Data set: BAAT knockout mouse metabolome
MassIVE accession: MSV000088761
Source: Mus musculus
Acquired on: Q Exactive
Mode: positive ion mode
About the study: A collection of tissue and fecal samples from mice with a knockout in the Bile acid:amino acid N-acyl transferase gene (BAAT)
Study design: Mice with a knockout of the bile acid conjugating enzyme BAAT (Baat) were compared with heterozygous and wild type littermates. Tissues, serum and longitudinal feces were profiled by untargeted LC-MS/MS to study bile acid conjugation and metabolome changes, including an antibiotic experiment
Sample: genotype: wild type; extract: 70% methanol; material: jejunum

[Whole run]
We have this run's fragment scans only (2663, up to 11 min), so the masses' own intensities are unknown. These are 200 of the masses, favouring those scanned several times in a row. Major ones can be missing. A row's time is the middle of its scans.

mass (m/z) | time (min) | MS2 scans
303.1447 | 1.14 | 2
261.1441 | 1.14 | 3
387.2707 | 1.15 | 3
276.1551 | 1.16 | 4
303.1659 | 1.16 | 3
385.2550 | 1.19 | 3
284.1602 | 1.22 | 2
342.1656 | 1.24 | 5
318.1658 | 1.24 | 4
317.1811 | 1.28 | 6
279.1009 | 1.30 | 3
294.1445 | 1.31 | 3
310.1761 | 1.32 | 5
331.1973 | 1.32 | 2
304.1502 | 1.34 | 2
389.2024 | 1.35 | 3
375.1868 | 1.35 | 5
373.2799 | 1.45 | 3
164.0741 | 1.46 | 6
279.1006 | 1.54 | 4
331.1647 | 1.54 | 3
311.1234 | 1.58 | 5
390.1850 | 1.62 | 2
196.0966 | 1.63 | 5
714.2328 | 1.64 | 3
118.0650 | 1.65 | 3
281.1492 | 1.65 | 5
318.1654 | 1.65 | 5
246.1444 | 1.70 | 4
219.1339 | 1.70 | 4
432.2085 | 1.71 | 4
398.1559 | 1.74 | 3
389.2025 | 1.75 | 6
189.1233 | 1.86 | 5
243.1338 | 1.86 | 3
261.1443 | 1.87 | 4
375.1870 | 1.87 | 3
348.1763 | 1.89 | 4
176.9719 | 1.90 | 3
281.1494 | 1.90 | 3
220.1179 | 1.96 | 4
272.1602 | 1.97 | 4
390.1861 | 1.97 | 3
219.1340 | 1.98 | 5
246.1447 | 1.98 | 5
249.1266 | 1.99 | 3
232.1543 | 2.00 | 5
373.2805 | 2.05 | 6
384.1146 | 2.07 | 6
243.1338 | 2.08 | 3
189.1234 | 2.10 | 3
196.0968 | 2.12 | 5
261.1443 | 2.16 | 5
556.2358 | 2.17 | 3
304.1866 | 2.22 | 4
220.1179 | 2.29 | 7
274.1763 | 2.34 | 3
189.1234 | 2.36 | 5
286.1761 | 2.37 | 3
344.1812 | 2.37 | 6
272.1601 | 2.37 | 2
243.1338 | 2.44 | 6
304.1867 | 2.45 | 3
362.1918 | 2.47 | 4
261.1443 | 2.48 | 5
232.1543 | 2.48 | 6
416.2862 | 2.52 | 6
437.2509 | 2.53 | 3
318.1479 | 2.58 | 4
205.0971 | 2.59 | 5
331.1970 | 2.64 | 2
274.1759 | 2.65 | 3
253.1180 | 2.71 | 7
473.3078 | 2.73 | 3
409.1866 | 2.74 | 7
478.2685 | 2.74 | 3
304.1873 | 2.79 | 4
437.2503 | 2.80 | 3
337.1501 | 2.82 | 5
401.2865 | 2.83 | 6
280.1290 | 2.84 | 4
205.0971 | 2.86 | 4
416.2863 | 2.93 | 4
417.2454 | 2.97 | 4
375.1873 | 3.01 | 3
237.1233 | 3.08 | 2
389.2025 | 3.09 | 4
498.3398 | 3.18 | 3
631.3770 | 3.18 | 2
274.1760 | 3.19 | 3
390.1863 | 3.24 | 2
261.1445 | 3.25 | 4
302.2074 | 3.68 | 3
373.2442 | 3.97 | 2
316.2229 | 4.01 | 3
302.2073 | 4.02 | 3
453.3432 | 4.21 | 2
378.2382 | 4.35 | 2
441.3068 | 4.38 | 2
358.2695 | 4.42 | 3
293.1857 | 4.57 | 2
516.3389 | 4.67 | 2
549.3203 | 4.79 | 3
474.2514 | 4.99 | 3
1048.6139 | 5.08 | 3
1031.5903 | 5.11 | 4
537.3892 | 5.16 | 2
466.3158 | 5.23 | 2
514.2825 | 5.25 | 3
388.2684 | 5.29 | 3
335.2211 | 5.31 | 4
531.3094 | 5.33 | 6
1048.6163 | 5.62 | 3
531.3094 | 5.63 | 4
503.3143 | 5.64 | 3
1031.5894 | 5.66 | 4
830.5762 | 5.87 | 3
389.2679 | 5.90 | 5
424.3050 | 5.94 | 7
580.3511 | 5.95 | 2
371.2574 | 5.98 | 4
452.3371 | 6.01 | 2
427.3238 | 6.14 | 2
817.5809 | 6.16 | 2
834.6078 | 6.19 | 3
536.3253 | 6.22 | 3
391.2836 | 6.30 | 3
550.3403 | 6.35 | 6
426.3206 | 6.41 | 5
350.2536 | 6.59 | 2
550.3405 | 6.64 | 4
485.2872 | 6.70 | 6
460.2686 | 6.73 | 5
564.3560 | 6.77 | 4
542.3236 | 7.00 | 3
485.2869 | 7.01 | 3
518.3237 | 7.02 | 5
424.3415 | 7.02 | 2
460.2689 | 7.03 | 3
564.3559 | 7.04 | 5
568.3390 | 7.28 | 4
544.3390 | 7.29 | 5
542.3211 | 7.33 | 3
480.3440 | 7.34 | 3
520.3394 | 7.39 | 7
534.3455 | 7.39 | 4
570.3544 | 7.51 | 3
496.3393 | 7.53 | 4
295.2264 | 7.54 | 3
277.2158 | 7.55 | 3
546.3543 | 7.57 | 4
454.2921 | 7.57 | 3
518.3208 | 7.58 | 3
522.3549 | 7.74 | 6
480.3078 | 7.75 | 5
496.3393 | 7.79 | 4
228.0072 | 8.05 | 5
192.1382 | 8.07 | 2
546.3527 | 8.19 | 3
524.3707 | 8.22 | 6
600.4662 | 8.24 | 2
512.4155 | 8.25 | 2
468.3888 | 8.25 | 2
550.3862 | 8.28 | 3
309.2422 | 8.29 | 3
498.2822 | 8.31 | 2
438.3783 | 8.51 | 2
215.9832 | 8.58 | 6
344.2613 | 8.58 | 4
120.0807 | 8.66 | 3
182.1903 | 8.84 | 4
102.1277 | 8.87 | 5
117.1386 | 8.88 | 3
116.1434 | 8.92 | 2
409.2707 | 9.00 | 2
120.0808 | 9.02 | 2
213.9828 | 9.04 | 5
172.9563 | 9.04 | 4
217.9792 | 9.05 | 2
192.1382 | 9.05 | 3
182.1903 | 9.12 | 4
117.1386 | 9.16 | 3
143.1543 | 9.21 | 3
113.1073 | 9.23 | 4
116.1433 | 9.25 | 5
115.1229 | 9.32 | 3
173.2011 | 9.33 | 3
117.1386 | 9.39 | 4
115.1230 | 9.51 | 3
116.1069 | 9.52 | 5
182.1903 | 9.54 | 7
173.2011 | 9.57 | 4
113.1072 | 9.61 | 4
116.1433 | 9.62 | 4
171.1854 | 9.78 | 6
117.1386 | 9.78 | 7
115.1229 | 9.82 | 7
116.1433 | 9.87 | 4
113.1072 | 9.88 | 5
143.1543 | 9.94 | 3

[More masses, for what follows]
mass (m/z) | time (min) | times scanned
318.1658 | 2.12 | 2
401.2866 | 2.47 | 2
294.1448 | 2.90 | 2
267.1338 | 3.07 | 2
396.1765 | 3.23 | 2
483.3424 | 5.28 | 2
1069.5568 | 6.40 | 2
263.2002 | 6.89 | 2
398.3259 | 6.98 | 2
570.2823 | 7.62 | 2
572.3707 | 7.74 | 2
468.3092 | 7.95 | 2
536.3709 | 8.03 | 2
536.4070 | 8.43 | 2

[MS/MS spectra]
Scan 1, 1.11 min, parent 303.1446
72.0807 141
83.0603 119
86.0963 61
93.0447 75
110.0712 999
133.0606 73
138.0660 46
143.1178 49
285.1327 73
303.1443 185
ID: [M+H]+ of C15H18N4O3; a weak lead is Histidinyl-Phenylalanine, NC(Cc1cnc[nH]1)C(=O)NC(Cc1ccccc1)C(=O)O or something close to it.
Peaks:
72.0807 C4H10N+
83.0603 C4H7N2+
86.0963 C5H12N+
93.0447 C5H5N2+
110.0712 C5H8N3+
133.0606 C4H9N2O3+
138.0660 C6H8N3O+
143.1178 C7H15N2O+
303.1443 C15H19N4O3+ (precursor)
Candidates for C15H18N4O3 [M+H]+, with the chance of each:
Histidinyl-Phenylalanine, NC(Cc1cnc[nH]1)C(=O)NC(Cc1ccccc1)C(=O)O 0.34
Phe-his, NC(Cc1ccccc1)C(=O)NC(Cc1cnc[nH]1)C(=O)O 0.05
something else 0.61

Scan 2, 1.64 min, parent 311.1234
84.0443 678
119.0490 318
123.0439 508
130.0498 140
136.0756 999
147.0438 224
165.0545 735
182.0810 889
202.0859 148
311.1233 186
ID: Neutral formula C14H18N2O6 ([M+H]+); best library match Glutamyltyrosine, SMILES NC(CCC(O)=NC(Cc1ccc(O)cc1)C(=O)O)C(=O)O. No standard was run, so an isomer is possible.
Peaks:
84.0443 C4H6NO+
119.0490 C8H7O+
123.0439 C7H7O2+
130.0498 C5H8NO3+
136.0756 C8H10NO+ tyrosine immonium
147.0438 C9H7O2+
165.0545 C9H9O3+ (piece *C(Cc1ccc(O)cc1)C(=O)O)
182.0810 C9H12NO3+
202.0859 C12H12NO2+
311.1233 C14H19N2O6+ (precursor)

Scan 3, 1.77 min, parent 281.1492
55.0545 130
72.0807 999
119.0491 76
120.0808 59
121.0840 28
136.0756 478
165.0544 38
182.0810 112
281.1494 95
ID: Putatively Val-Tyr (C14H20N2O4, [M+H]+): CC(C)C(N)C(=O)NC(Cc1ccc(O)cc1)C(=O)O Isomers are not excluded.
Peaks:
55.0545 C4H7+
72.0807 C4H10N+ valine immonium
119.0491 C8H7O+
136.0756 C8H10NO+ tyrosine immonium
165.0544 C9H9O3+ (piece *C(Cc1ccc(O)cc1)C(=O)O)
182.0810 C9H12NO3+ (piece *NC(Cc1ccc(O)cc1)C(=O)O)
281.1494 C14H21N2O4+ (precursor)

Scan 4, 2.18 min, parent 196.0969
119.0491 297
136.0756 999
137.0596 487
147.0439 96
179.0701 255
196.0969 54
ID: Level 2: Tyrosine methyl ester | C10H13NO3 | [M+H]+ | COC(=O)C(N)Cc1ccc(O)cc1.
Peaks:
119.0491 C8H7O+ loss of C2H7NO2
136.0756 C8H10NO+ tyrosine immonium
137.0596 C8H9O2+ loss of C2H5NO
147.0439 C9H7O2+
179.0701 C10H11O3+ loss of NH3
196.0969 C10H14NO3+ (precursor)

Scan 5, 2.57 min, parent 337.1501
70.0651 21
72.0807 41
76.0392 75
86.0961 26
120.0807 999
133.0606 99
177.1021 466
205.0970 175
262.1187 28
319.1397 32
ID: [M+H]+ of C15H20N4O5; a weak lead is NCC(=O)NC(Cc1ccccc1)C(=O)NCC(=O)NCC(=O)O or something close to it. Likely class: Polypeptides.
Peaks:
72.0807 C4H10N+
76.0392 C2H6NO2+
120.0807 C8H10N+
133.0606 C4H9N2O3+
177.1021 C10H13N2O+
205.0970 C11H13N2O2+

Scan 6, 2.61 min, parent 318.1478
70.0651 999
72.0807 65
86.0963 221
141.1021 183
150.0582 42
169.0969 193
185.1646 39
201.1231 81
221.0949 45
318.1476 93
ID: [M+H]+ of C13H23N3O4S; a weak lead is Pro-Ala-Met, CSCCC(NC(=O)C(C)NC(=O)C1CCCN1)C(=O)O or something close to it.
Peaks:
70.0651 C4H8N+
72.0807 C4H10N+
86.0963 C5H12N+
141.1021 C7H13N2O+
150.0582 C5H12NO2S+
169.0969 C8H13N2O2+
201.1231 C9H17N2O3+
221.0949 C8H17N2O3S+ loss of C5H7NO
318.1476 C13H24N3O4S+ (precursor)

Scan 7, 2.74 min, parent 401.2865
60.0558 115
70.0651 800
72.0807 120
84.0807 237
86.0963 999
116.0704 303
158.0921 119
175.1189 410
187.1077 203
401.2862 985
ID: C18H36N6O4, [M+H]+: leucylisoleucylarginine or an isomer (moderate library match). C(=O)(NC(C(=O)NC(CCCN=C(N)N)C(=O)O)C(C)CC)C(N)CC(C)C The spectrum does not separate it from leucylleucylarginine (CC(C)CC(N)C(=O)NC(CC(C)C)C(=O)NC(CCCN=C(N)N)C(=O)O).
Peaks:
70.0651 C4H8N+
72.0807 C4H10N+
84.0807 C5H10N+
86.0963 C5H12N+
116.0704 C5H10NO2+
158.0921 C6H12N3O2+
175.1189 C6H15N4O2+
187.1077 C8H15N2O3+
401.2862 C18H37N6O4+ (precursor)

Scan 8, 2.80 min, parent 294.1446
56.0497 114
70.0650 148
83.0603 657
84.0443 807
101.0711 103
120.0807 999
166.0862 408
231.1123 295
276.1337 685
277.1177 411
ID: [M+H]+ of C14H19N3O4; a weak lead is Gln-Phe, NC(=O)CCC(N)C(=O)NC(Cc1ccccc1)C(=O)O or something close to it.
Peaks:
56.0497 C3H6N+
70.0650 C4H8N+
83.0603 C4H7N2+
84.0443 C4H6NO+
101.0711 C4H9N2O+
120.0807 C8H10N+
166.0862 C9H12NO2+
231.1123 C13H15N2O2+ loss of CH5NO2
276.1337 C14H18N3O3+ loss of H2O
277.1177 C14H17N2O4+ loss of NH3

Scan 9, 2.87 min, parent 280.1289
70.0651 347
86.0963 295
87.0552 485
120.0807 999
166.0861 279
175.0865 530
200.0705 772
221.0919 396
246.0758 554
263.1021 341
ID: Level 2: asparaginyl-phenylalanine | C13H17N3O4 | [M+H]+ | c1cccc(CC(NC(=O)C(N)CC(N)=O)C(=O)O)c1.
Peaks:
70.0651 C4H8N+
86.0963 C5H12N+
87.0552 C3H7N2O+
120.0807 C8H10N+ phenylalanine immonium
166.0861 C9H12NO2+ (piece *NC(Cc1ccccc1)C(=O)O)
175.0865 C10H11N2O+
200.0705 C12H10NO2+
221.0919 C11H13N2O3+ (piece *C(N)C(=O)NC(Cc1ccccc1)C(=O)O)
263.1021 C13H15N2O4+ loss of NH3

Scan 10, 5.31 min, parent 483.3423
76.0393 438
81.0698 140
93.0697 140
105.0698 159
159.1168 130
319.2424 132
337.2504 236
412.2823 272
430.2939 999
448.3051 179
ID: [M+NH4]+ of C26H43NO6; probably glycohyocholic acid, CC(CCC(=O)NCC(=O)O)C1CCC2C3C(O)C(O)C4CC(O)CCC4(C)C3CCC12C or a near isomer.
Peaks:
76.0393 C2H6NO2+
81.0698 C6H9+
93.0697 C7H9+
105.0698 C8H9+
159.1168 C12H15+
319.2424 C24H31+
412.2823 C23H40O6+•
430.2939 C26H40NO4+ loss of 2 H2O + NH3
448.3051 C26H42NO5+ loss of H2O + NH3
Candidates for C26H43NO6 [M+NH4]+, with the chance of each:
glycohyocholic acid, CC(CCC(=O)NCC(=O)O)C1CCC2C3C(O)C(O)C4CC(O)CCC4(C)C3CCC12C 0.43
CC(CCC(=O)NCC(=O)O)C1CCC2C3(O)CCC4CC(O)CCC4(C)C3CC(O)C12C 0.06
CC(CCC(=O)NCC(=O)O)C1CCC2C3CC(O)C4(O)CC(O)CCC4(C)C3CCC12C 0.05
something else 0.46

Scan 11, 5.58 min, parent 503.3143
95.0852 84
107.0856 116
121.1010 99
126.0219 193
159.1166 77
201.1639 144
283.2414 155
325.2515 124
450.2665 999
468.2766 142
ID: [M+NH4]+ of C25H43NO6S; best candidate, uncertain: CC(CC(=O)NCCS(=O)(=O)O)C1CCC2C3C(O)CC4CC(O)CCC4(C)C3CCC12C.
Peaks:
95.0852 C7H11+
107.0856 C8H11+
121.1010 C9H13+
126.0219 C2H8NO3S+
159.1166 C12H15+
201.1639 C15H21+
325.2515 C23H33O+
450.2665 C25H40NO4S+ loss of 2 H2O + NH3
468.2766 C25H42NO5S+ loss of H2O + NH3
Candidates for C25H43NO6S [M+NH4]+, with the chance of each:
CC(CC(=O)NCCS(=O)(=O)O)C1CCC2C3C(O)CC4CC(O)CCC4(C)C3CCC12C 0.61
CC(CC(=O)NCCS(=O)(=O)O)C1CCC2C1C(C)CC1C2C(O)CC2CC(O)CCC21C 0.08
something else 0.31

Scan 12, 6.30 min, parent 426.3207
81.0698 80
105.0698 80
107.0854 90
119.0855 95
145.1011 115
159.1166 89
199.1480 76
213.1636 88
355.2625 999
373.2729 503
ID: [M+NH4]+ of cholic acid (C24H40O5); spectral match. CC(CCC(=O)O)C1CCC2C3C(O)CC4CC(O)CCC4(C)C3CC(O)C12C.
Peaks:
81.0698 C6H9+
105.0698 C8H9+
107.0854 C8H11+
119.0855 C9H11+
145.1011 C11H13+
159.1166 C12H15+
199.1480 C15H19+
213.1636 C16H21+
355.2625 C24H35O2+
373.2729 C24H37O3+ loss of 2 H2O + NH3

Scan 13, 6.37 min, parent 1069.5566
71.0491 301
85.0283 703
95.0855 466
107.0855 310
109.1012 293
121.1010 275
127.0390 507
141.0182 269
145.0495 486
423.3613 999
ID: Soyasaponin bg, CC1=C(O)C(=O)CC(OC2CC(C)(C)CC3C4=CCC5C6(C)CCC(OC7OC(C(=O)O)C(O)C(O)C7OC7OC(CO)C(O)C(O)C7OC7OC(C)C(O)C(O)C7O)C(C)(CO)C6CCC5(C)C4(C)CCC23C)O1 or a close isomer (C54H84O21, [M+H]+).
Peaks:
71.0491 C4H7O+
85.0283 C4H5O2+
95.0855 C7H11+
107.0855 C8H11+
109.1012 C8H13+
121.1010 C9H13+
127.0390 C6H7O3+
141.0182 C6H5O4+
145.0495 C6H9O4+
423.3613 C30H47O+
Candidates, with the chance of each:
Soyasaponin bg, CC1=C(O)C(=O)CC(OC2CC(C)(C)CC3C4=CCC5C6(C)CCC(OC7OC(C(=O)O)C(O)C(O)C7OC7OC(CO)C(O)C(O)C7OC7OC(C)C(O)C(O)C7O)C(C)(CO)C6CCC5(C)C4(C)CCC23C)O1 as [M+H]+ 0.22
Primulic acid, CC1OC(OC2C(OC3CCC4(C)C(CCC5(C)C4CC=C4C6CC(C)(C)CCC6(CO)C(O)CC45C)C3(C)C)OC(C(=O)O)C(OC3OC(COC4OC(CO)C(O)C(O)C4O)C(O)C(O)C3O)C2O)C(O)C(O)C1O as [M+H-2H2O]+ 0.03
something else 0.75

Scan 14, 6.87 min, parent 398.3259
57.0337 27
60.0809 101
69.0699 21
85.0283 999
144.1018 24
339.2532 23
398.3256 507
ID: acylcarnitine; CAR 16:1; C23H43NO4; [M+H]+. The chain is known only by its carbons and double bonds.
Peaks:
60.0809 C3H10N+
85.0283 C4H5O2+
398.3256 C23H44NO4+ (precursor)

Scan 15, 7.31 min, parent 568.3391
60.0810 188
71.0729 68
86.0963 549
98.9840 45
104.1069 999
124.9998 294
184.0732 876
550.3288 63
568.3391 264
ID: [M+H]+ of LPC 22:6, C30H50NO7P (rule-based lipid annotation). The chain is known only by its carbons and double bonds.
Peaks:
60.0810 C3H10N+
86.0963 C5H12N+
98.9840 H4O4P+
104.1069 C5H14NO+
124.9998 C2H6O4P+
184.0732 C5H15NO4P+
550.3288 C30H49NO6P+ loss of H2O
568.3391 C30H51NO7P+ (precursor)

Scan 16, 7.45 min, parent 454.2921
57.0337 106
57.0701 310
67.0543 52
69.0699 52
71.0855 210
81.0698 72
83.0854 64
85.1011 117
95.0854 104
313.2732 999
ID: lysophosphatidylethanolamine; LPE 16:0; C21H44NO7P; [M+H]+. Branching and the place of the chain on the backbone are not determined.
Peaks:
57.0337 C3H5O+
57.0701 C4H9+
67.0543 C5H7+
69.0699 C5H9+
71.0855 C5H11+
81.0698 C6H9+
83.0854 C6H11+
85.1011 C6H13+
95.0854 C7H11+
313.2732 C19H37O3+

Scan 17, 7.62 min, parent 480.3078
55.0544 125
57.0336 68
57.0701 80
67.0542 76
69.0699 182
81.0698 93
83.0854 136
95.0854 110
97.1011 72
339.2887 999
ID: Lipid: LPE 18:1 (C23H46NO7P, [M+H]+). Double-bond position and branching are not determined.
Peaks:
55.0544 C4H7+
57.0336 C3H5O+
57.0701 C4H9+
67.0542 C5H7+
69.0699 C5H9+
81.0698 C6H9+
83.0854 C6H11+
95.0854 C7H11+
97.1011 C7H13+
339.2887 C21H39O3+

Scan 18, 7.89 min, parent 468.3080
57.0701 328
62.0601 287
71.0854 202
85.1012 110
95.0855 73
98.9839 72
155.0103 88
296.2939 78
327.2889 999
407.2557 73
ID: LPE 17:0, C22H46NO7P, [M+H]+; lysophosphatidylethanolamine by its class-specific fragments.
Peaks:
57.0701 C4H9+
62.0601 C2H8NO+
71.0854 C5H11+
85.1012 C6H13+
95.0855 C7H11+
98.9839 H4O4P+
155.0103 C3H8O5P+
296.2939 C19H38NO+
327.2889 C20H39O3+
407.2557 C20H40O6P+ loss of C2H7NO

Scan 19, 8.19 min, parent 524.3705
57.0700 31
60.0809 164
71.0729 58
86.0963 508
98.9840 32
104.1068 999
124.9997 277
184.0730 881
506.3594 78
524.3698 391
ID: Level 3: LPC 18:0 | C26H54NO7P | [M+H]+.
Peaks:
60.0809 C3H10N+
86.0963 C5H12N+
104.1068 C5H14NO+
124.9997 C2H6O4P+
184.0730 C5H15NO4P+
506.3594 C26H53NO6P+ loss of H2O
524.3698 C26H55NO7P+ (precursor)

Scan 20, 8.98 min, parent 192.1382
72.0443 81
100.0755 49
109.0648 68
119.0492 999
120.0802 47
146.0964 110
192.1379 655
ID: DEET, CCN(CC)C(=O)c1cccc(C)c1; C12H17NO, [M+H]+. No standard was run.
Peaks:
72.0443 C3H6NO+
100.0755 C5H10NO+ (piece *C(=O)N(CC)CC)
109.0648 C7H9O+ loss of C5H9N
119.0492 C8H7O+ (piece *C(=O)c1cccc(C)c1)
120.0802 C8H10N+ loss of C4H8O
146.0964 C10H12N+ loss of C2H6O
192.1379 C12H18NO+ (precursor)
Candidates for C12H17NO [M+H]+, with the chance of each:
DEET, CCN(CC)C(=O)c1cccc(C)c1 0.95
something else 0.05

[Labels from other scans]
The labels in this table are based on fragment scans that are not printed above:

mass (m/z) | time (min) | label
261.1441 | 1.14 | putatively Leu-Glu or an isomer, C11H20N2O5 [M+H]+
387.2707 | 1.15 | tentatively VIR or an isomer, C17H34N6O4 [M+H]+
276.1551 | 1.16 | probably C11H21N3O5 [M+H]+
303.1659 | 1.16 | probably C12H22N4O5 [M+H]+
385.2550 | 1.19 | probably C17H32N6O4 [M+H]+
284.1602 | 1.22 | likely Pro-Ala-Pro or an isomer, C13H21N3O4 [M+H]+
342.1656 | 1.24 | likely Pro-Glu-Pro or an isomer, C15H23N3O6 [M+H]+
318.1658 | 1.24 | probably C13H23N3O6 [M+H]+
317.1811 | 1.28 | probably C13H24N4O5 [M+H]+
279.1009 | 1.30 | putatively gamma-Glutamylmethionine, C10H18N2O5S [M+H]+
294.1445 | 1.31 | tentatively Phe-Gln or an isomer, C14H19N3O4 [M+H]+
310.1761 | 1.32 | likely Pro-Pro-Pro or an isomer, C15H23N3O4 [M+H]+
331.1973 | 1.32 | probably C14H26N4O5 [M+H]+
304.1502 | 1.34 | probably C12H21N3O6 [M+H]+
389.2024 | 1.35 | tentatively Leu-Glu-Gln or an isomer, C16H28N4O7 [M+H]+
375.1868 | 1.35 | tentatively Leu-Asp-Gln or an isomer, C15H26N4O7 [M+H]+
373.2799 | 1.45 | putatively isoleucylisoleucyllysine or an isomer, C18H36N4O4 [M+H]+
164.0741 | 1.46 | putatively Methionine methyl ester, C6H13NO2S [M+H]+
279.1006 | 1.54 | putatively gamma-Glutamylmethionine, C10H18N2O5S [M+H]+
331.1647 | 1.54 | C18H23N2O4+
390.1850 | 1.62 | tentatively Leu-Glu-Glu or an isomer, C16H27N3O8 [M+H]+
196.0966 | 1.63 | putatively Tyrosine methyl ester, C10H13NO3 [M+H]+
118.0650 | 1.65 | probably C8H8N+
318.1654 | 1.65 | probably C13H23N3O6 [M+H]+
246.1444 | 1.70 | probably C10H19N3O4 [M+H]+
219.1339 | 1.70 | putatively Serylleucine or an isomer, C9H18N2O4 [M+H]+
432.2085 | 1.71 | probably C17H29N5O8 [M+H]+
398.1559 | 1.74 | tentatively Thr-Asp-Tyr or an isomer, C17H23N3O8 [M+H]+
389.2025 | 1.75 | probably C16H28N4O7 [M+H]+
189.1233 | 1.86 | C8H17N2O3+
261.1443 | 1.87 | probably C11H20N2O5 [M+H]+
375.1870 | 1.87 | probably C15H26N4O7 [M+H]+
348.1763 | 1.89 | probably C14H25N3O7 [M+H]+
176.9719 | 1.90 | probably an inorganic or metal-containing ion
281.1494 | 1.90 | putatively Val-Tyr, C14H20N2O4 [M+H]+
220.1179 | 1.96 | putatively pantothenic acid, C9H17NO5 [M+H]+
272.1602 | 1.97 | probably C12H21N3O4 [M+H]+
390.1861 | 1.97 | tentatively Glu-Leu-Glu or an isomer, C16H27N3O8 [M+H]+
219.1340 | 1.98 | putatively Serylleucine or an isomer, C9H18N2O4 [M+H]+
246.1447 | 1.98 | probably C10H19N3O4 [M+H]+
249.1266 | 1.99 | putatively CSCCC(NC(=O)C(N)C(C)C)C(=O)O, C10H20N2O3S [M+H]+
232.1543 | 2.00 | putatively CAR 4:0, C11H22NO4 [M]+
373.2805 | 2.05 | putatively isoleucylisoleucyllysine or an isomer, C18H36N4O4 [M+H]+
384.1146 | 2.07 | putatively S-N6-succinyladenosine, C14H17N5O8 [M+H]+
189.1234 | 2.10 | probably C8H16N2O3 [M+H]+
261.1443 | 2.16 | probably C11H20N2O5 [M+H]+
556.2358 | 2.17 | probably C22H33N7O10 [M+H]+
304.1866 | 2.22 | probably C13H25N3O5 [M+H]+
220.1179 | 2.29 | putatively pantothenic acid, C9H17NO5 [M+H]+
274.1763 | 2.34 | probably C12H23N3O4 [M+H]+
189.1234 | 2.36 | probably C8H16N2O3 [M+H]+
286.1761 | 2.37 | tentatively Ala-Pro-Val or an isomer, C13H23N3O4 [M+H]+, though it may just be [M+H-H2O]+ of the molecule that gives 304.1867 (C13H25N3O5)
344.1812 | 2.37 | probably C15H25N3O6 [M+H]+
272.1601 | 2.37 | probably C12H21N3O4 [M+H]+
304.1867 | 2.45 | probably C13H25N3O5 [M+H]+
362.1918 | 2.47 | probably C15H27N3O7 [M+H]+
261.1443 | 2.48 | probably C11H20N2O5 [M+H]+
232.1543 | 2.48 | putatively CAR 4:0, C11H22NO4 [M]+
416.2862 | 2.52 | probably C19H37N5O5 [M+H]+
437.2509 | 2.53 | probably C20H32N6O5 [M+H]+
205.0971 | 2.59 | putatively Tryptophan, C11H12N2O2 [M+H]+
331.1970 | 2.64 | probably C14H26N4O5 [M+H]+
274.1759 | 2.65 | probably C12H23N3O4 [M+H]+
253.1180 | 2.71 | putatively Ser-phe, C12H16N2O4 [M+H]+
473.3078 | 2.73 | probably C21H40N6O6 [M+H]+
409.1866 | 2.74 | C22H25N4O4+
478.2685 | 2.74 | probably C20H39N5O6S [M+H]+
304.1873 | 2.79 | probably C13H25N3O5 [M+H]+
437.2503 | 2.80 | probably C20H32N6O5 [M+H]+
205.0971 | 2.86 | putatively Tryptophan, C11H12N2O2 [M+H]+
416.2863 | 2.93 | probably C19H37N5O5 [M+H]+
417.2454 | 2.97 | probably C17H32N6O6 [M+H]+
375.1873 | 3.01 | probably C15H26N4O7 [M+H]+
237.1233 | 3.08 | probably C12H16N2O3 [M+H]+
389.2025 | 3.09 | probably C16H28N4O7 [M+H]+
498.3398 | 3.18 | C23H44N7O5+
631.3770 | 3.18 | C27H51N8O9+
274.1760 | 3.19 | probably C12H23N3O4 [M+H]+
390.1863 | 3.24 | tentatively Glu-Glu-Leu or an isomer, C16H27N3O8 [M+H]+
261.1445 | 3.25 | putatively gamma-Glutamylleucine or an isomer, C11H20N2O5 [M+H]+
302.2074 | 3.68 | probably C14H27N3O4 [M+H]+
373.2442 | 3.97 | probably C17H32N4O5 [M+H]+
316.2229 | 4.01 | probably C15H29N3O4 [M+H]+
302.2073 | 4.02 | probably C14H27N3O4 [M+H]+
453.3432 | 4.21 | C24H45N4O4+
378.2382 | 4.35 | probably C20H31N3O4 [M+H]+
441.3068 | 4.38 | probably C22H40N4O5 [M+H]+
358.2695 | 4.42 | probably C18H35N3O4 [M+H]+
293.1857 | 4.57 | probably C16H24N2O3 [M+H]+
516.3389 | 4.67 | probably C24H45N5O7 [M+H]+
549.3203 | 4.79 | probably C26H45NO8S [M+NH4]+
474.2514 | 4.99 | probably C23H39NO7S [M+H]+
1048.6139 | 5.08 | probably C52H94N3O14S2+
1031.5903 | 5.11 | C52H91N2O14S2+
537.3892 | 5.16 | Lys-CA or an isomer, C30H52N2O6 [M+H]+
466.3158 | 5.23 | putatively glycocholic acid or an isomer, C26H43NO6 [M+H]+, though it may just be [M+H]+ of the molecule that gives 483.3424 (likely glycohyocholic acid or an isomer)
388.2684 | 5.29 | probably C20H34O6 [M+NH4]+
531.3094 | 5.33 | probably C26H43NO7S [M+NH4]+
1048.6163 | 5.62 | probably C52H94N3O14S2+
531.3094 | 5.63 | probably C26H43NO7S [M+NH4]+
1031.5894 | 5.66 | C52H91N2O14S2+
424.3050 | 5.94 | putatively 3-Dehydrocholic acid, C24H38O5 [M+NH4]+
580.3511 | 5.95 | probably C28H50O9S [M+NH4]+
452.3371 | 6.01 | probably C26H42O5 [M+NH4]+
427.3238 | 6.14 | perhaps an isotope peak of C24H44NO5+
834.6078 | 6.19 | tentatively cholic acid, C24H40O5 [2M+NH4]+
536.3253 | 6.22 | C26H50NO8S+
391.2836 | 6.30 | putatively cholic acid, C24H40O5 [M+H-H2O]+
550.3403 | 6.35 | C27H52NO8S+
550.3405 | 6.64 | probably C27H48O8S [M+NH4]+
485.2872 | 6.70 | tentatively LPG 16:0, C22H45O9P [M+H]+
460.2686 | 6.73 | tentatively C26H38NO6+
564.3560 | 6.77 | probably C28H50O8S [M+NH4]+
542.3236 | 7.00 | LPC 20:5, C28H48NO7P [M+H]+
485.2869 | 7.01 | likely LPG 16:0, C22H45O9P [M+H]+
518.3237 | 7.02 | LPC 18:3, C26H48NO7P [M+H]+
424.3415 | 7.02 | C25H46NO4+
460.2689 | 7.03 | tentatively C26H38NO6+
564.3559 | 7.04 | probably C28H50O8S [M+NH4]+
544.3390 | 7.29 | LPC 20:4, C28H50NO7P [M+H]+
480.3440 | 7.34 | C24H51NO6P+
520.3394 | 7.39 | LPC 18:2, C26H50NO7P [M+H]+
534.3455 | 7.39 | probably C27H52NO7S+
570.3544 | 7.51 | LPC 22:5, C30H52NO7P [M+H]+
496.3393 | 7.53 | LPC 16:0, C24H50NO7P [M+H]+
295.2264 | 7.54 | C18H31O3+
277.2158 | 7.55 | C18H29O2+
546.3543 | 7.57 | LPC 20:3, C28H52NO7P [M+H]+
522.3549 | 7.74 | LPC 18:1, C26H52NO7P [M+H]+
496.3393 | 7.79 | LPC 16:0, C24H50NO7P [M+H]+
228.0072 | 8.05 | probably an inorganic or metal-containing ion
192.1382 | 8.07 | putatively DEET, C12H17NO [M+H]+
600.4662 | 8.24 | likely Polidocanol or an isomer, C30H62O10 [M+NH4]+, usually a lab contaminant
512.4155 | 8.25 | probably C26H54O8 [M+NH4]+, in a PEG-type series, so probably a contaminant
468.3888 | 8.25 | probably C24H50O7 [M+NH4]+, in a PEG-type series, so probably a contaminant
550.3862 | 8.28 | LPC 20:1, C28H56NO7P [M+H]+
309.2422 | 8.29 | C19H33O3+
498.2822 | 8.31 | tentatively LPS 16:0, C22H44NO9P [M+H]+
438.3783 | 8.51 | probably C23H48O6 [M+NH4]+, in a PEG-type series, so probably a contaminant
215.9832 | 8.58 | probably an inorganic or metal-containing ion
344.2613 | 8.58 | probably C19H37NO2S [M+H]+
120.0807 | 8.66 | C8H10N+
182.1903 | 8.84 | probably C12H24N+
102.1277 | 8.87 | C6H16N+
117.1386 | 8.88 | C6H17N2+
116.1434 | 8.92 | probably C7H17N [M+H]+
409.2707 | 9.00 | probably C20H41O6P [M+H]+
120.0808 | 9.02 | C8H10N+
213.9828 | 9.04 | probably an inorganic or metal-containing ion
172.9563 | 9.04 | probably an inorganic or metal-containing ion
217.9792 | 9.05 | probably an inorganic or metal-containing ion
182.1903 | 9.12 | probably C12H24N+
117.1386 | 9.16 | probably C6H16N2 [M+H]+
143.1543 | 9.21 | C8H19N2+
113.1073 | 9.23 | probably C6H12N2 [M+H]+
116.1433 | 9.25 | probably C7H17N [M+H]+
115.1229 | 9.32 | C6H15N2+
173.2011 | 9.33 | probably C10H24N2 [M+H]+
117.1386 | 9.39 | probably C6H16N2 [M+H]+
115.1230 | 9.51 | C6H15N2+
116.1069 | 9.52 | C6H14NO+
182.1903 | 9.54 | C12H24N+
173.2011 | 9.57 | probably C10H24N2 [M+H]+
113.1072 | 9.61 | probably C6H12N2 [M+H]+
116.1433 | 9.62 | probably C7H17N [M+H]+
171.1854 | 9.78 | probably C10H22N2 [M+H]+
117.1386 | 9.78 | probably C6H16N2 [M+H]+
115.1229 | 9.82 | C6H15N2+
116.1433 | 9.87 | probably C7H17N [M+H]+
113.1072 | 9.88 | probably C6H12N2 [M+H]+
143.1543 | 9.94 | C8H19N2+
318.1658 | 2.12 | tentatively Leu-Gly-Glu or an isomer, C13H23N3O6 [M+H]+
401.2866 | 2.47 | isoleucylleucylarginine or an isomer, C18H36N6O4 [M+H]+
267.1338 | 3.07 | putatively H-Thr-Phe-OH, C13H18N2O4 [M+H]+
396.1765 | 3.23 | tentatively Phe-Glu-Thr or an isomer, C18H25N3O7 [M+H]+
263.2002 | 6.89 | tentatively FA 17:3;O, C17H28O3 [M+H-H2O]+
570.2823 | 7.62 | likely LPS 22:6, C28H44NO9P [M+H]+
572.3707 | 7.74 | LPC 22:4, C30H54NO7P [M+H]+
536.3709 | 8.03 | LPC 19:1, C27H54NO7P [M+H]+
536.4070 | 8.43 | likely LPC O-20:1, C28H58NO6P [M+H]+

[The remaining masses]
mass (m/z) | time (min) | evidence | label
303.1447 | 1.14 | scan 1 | tentatively Histidinyl-Phenylalanine or an isomer, C15H18N4O3 [M+H]+
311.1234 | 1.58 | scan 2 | putatively Glutamyltyrosine, C14H18N2O6 [M+H]+
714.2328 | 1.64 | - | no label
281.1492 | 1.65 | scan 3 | putatively Val-Tyr, C14H20N2O4 [M+H]+
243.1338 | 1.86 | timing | probably [M+H-H2O]+ of the molecule that gives 261.1443 (C11H20N2O5)
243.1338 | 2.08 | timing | probably [M+H-H2O]+ of the molecule that gives 261.1443 (C11H20N2O5)
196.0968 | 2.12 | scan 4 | putatively Tyrosine methyl ester, C10H13NO3 [M+H]+
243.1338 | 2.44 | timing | probably [M+H-H2O]+ of the molecule that gives 261.1443 (C11H20N2O5)
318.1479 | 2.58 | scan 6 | tentatively Pro-Ala-Met or an isomer, C13H23N3O4S [M+H]+
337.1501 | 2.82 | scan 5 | tentatively NCC(=O)NC(Cc1ccccc1)C(=O)NCC(=O)NCC(=O)O or an isomer, C15H20N4O5 [M+H]+
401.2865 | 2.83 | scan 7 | tentatively leucylisoleucylarginine or an isomer, C18H36N6O4 [M+H]+
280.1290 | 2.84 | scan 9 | putatively asparaginyl-phenylalanine, C13H17N3O4 [M+H]+
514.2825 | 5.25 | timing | probably [M+H]+ of the molecule that gives 531.3094 (C26H43NO7S)
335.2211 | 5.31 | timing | probably [M+H-2H2O]+ of the molecule that gives 388.2684 (C20H34O6)
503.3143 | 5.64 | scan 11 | tentatively CC(CC(=O)NCCS(=O)(=O)O)C1CCC2C3C(O)CC4CC(O)CCC4(C)C3CCC12C, C25H43NO6S [M+NH4]+
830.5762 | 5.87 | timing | probably [2M+NH4]+ of the molecule that gives 424.3050 (putatively 3-Dehydrocholic acid)
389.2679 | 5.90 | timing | probably [M+H-H2O]+ of the molecule that gives 424.3050 (putatively 3-Dehydrocholic acid)
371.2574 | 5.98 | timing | probably [M+H-2H2O]+ of the molecule that gives 424.3050 (putatively 3-Dehydrocholic acid)
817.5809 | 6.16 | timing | probably [2M+H]+ of the molecule that gives 834.6078 (tentatively cholic acid)
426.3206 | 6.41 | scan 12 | putatively cholic acid, C24H40O5 [M+NH4]+
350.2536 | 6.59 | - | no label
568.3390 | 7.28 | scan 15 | LPC 22:6, C30H50NO7P [M+H]+
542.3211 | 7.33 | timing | probably [M+Na]+ of the molecule that gives 520.3394 (LPC 18:2)
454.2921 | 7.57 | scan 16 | LPE 16:0, C21H44NO7P [M+H]+
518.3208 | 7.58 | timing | probably [M+Na]+ of the molecule that gives 496.3393 (LPC 16:0)
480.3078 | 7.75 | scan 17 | LPE 18:1, C23H46NO7P [M+H]+
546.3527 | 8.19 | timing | probably [M+Na]+ of the molecule that gives 524.3707 (LPC 18:0)
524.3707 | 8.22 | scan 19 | LPC 18:0, C26H54NO7P [M+H]+
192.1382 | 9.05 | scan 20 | DEET, C12H17NO [M+H]+
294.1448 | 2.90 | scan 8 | tentatively Gln-Phe or an isomer, C14H19N3O4 [M+H]+
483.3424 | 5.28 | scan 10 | likely glycohyocholic acid or an isomer, C26H43NO6 [M+NH4]+
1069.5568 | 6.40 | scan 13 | Soyasaponin bg or an isomer, C54H84O21 [M+H]+
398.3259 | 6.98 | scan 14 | CAR 16:1, C23H43NO4 [M+H]+
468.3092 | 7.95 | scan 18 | LPE 17:0, C22H46NO7P [M+H]+

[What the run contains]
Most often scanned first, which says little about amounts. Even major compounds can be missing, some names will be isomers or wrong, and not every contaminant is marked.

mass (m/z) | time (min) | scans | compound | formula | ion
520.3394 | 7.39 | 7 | LPC 18:2 | C26H50NO7P | [M+H]+
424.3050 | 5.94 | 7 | putatively 3-Dehydrocholic acid | C24H38O5 | [M+NH4]+
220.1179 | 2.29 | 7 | putatively pantothenic acid | C9H17NO5 | [M+H]+
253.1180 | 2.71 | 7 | putatively Ser-phe | C12H16N2O4 | [M+H]+
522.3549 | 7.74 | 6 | LPC 18:1 | C26H52NO7P | [M+H]+
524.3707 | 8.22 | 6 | LPC 18:0 | C26H54NO7P | [M+H]+
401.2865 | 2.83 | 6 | tentatively leucylisoleucylarginine or an isomer | C18H36N6O4 | [M+H]+
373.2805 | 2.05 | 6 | putatively isoleucylisoleucyllysine or an isomer | C18H36N4O4 | [M+H]+
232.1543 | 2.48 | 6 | putatively CAR 4:0 | C11H22NO4 | [M]+
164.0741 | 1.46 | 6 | putatively Methionine methyl ester | C6H13NO2S | [M+H]+
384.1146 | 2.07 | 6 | putatively S-N6-succinyladenosine | C14H17N5O8 | [M+H]+
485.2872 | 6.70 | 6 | tentatively LPG 16:0 | C22H45O9P | [M+H]+
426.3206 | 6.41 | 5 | putatively cholic acid | C24H40O5 | [M+NH4]+
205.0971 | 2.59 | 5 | putatively Tryptophan | C11H12N2O2 | [M+H]+
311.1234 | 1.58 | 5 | putatively Glutamyltyrosine | C14H18N2O6 | [M+H]+
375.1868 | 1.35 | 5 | tentatively Leu-Asp-Gln or an isomer | C15H26N4O7 | [M+H]+
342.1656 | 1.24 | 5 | likely Pro-Glu-Pro or an isomer | C15H23N3O6 | [M+H]+
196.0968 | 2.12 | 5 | putatively Tyrosine methyl ester | C10H13NO3 | [M+H]+
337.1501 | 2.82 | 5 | tentatively NCC(=O)NC(Cc1ccccc1)C(=O)NCC(=O)NCC(=O)O or an isomer | C15H20N4O5 | [M+H]+
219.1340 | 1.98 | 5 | putatively Serylleucine or an isomer | C9H18N2O4 | [M+H]+
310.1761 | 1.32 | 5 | likely Pro-Pro-Pro or an isomer | C15H23N3O4 | [M+H]+
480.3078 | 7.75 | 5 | LPE 18:1 | C23H46NO7P | [M+H]+
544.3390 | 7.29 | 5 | LPC 20:4 | C28H50NO7P | [M+H]+
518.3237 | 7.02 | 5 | LPC 18:3 | C26H48NO7P | [M+H]+
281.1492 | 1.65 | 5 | putatively Val-Tyr | C14H20N2O4 | [M+H]+
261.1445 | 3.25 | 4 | putatively gamma-Glutamylleucine or an isomer | C11H20N2O5 | [M+H]+
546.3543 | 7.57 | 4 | LPC 20:3 | C28H52NO7P | [M+H]+
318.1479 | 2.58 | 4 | tentatively Pro-Ala-Met or an isomer | C13H23N3O4S | [M+H]+
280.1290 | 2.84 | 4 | putatively asparaginyl-phenylalanine | C13H17N3O4 | [M+H]+
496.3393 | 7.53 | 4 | LPC 16:0 | C24H50NO7P | [M+H]+
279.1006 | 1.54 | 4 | putatively gamma-Glutamylmethionine | C10H18N2O5S | [M+H]+
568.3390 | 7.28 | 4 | LPC 22:6 | C30H50NO7P | [M+H]+
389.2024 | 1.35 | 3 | tentatively Leu-Glu-Gln or an isomer | C16H28N4O7 | [M+H]+
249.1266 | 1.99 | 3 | putatively CSCCC(NC(=O)C(N)C(C)C)C(=O)O | C10H20N2O3S | [M+H]+
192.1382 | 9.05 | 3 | DEET | C12H17NO | [M+H]+
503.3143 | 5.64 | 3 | tentatively CC(CC(=O)NCCS(=O)(=O)O)C1CCC2C3C(O)CC4CC(O)CCC4(C)C3CCC12C | C25H43NO6S | [M+NH4]+
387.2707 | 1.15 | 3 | tentatively VIR or an isomer | C17H34N6O4 | [M+H]+
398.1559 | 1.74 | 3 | tentatively Thr-Asp-Tyr or an isomer | C17H23N3O8 | [M+H]+
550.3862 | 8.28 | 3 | LPC 20:1 | C28H56NO7P | [M+H]+
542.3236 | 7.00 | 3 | LPC 20:5 | C28H48NO7P | [M+H]+
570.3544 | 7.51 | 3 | LPC 22:5 | C30H52NO7P | [M+H]+
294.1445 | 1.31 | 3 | tentatively Phe-Gln or an isomer | C14H19N3O4 | [M+H]+
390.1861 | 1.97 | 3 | tentatively Glu-Leu-Glu or an isomer | C16H27N3O8 | [M+H]+
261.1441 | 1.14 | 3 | putatively Leu-Glu or an isomer | C11H20N2O5 | [M+H]+
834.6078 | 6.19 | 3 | tentatively cholic acid | C24H40O5 | [2M+NH4]+
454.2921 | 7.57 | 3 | LPE 16:0 | C21H44NO7P | [M+H]+
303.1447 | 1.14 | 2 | tentatively Histidinyl-Phenylalanine or an isomer | C15H18N4O3 | [M+H]+
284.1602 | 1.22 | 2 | likely Pro-Ala-Pro or an isomer | C13H21N3O4 | [M+H]+
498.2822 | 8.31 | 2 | tentatively LPS 16:0 | C22H44NO9P | [M+H]+
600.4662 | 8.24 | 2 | likely Polidocanol or an isomer, usually a lab contaminant | C30H62O10 | [M+NH4]+
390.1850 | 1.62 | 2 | tentatively Leu-Glu-Glu or an isomer | C16H27N3O8 | [M+H]+
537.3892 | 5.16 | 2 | Lys-CA or an isomer | C30H52N2O6 | [M+H]+
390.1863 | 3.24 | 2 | tentatively Glu-Glu-Leu or an isomer | C16H27N3O8 | [M+H]+
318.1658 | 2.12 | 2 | tentatively Leu-Gly-Glu or an isomer | C13H23N3O6 | [M+H]+
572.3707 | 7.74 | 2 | LPC 22:4 | C30H54NO7P | [M+H]+
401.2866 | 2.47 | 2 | isoleucylleucylarginine or an isomer | C18H36N6O4 | [M+H]+
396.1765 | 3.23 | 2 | tentatively Phe-Glu-Thr or an isomer | C18H25N3O7 | [M+H]+
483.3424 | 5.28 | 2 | likely glycohyocholic acid or an isomer | C26H43NO6 | [M+NH4]+
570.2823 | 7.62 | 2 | likely LPS 22:6 | C28H44NO9P | [M+H]+
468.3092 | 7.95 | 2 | LPE 17:0 | C22H46NO7P | [M+H]+
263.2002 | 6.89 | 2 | tentatively FA 17:3;O | C17H28O3 | [M+H-H2O]+
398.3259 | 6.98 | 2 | CAR 16:1 | C23H43NO4 | [M+H]+
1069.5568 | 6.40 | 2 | Soyasaponin bg or an isomer | C54H84O21 | [M+H]+
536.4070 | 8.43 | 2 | likely LPC O-20:1 | C28H58NO6P | [M+H]+
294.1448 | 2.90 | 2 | tentatively Gln-Phe or an isomer | C14H19N3O4 | [M+H]+
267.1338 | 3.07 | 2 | putatively H-Thr-Phe-OH | C13H18N2O4 | [M+H]+
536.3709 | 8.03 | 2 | LPC 19:1 | C27H54NO7P | [M+H]+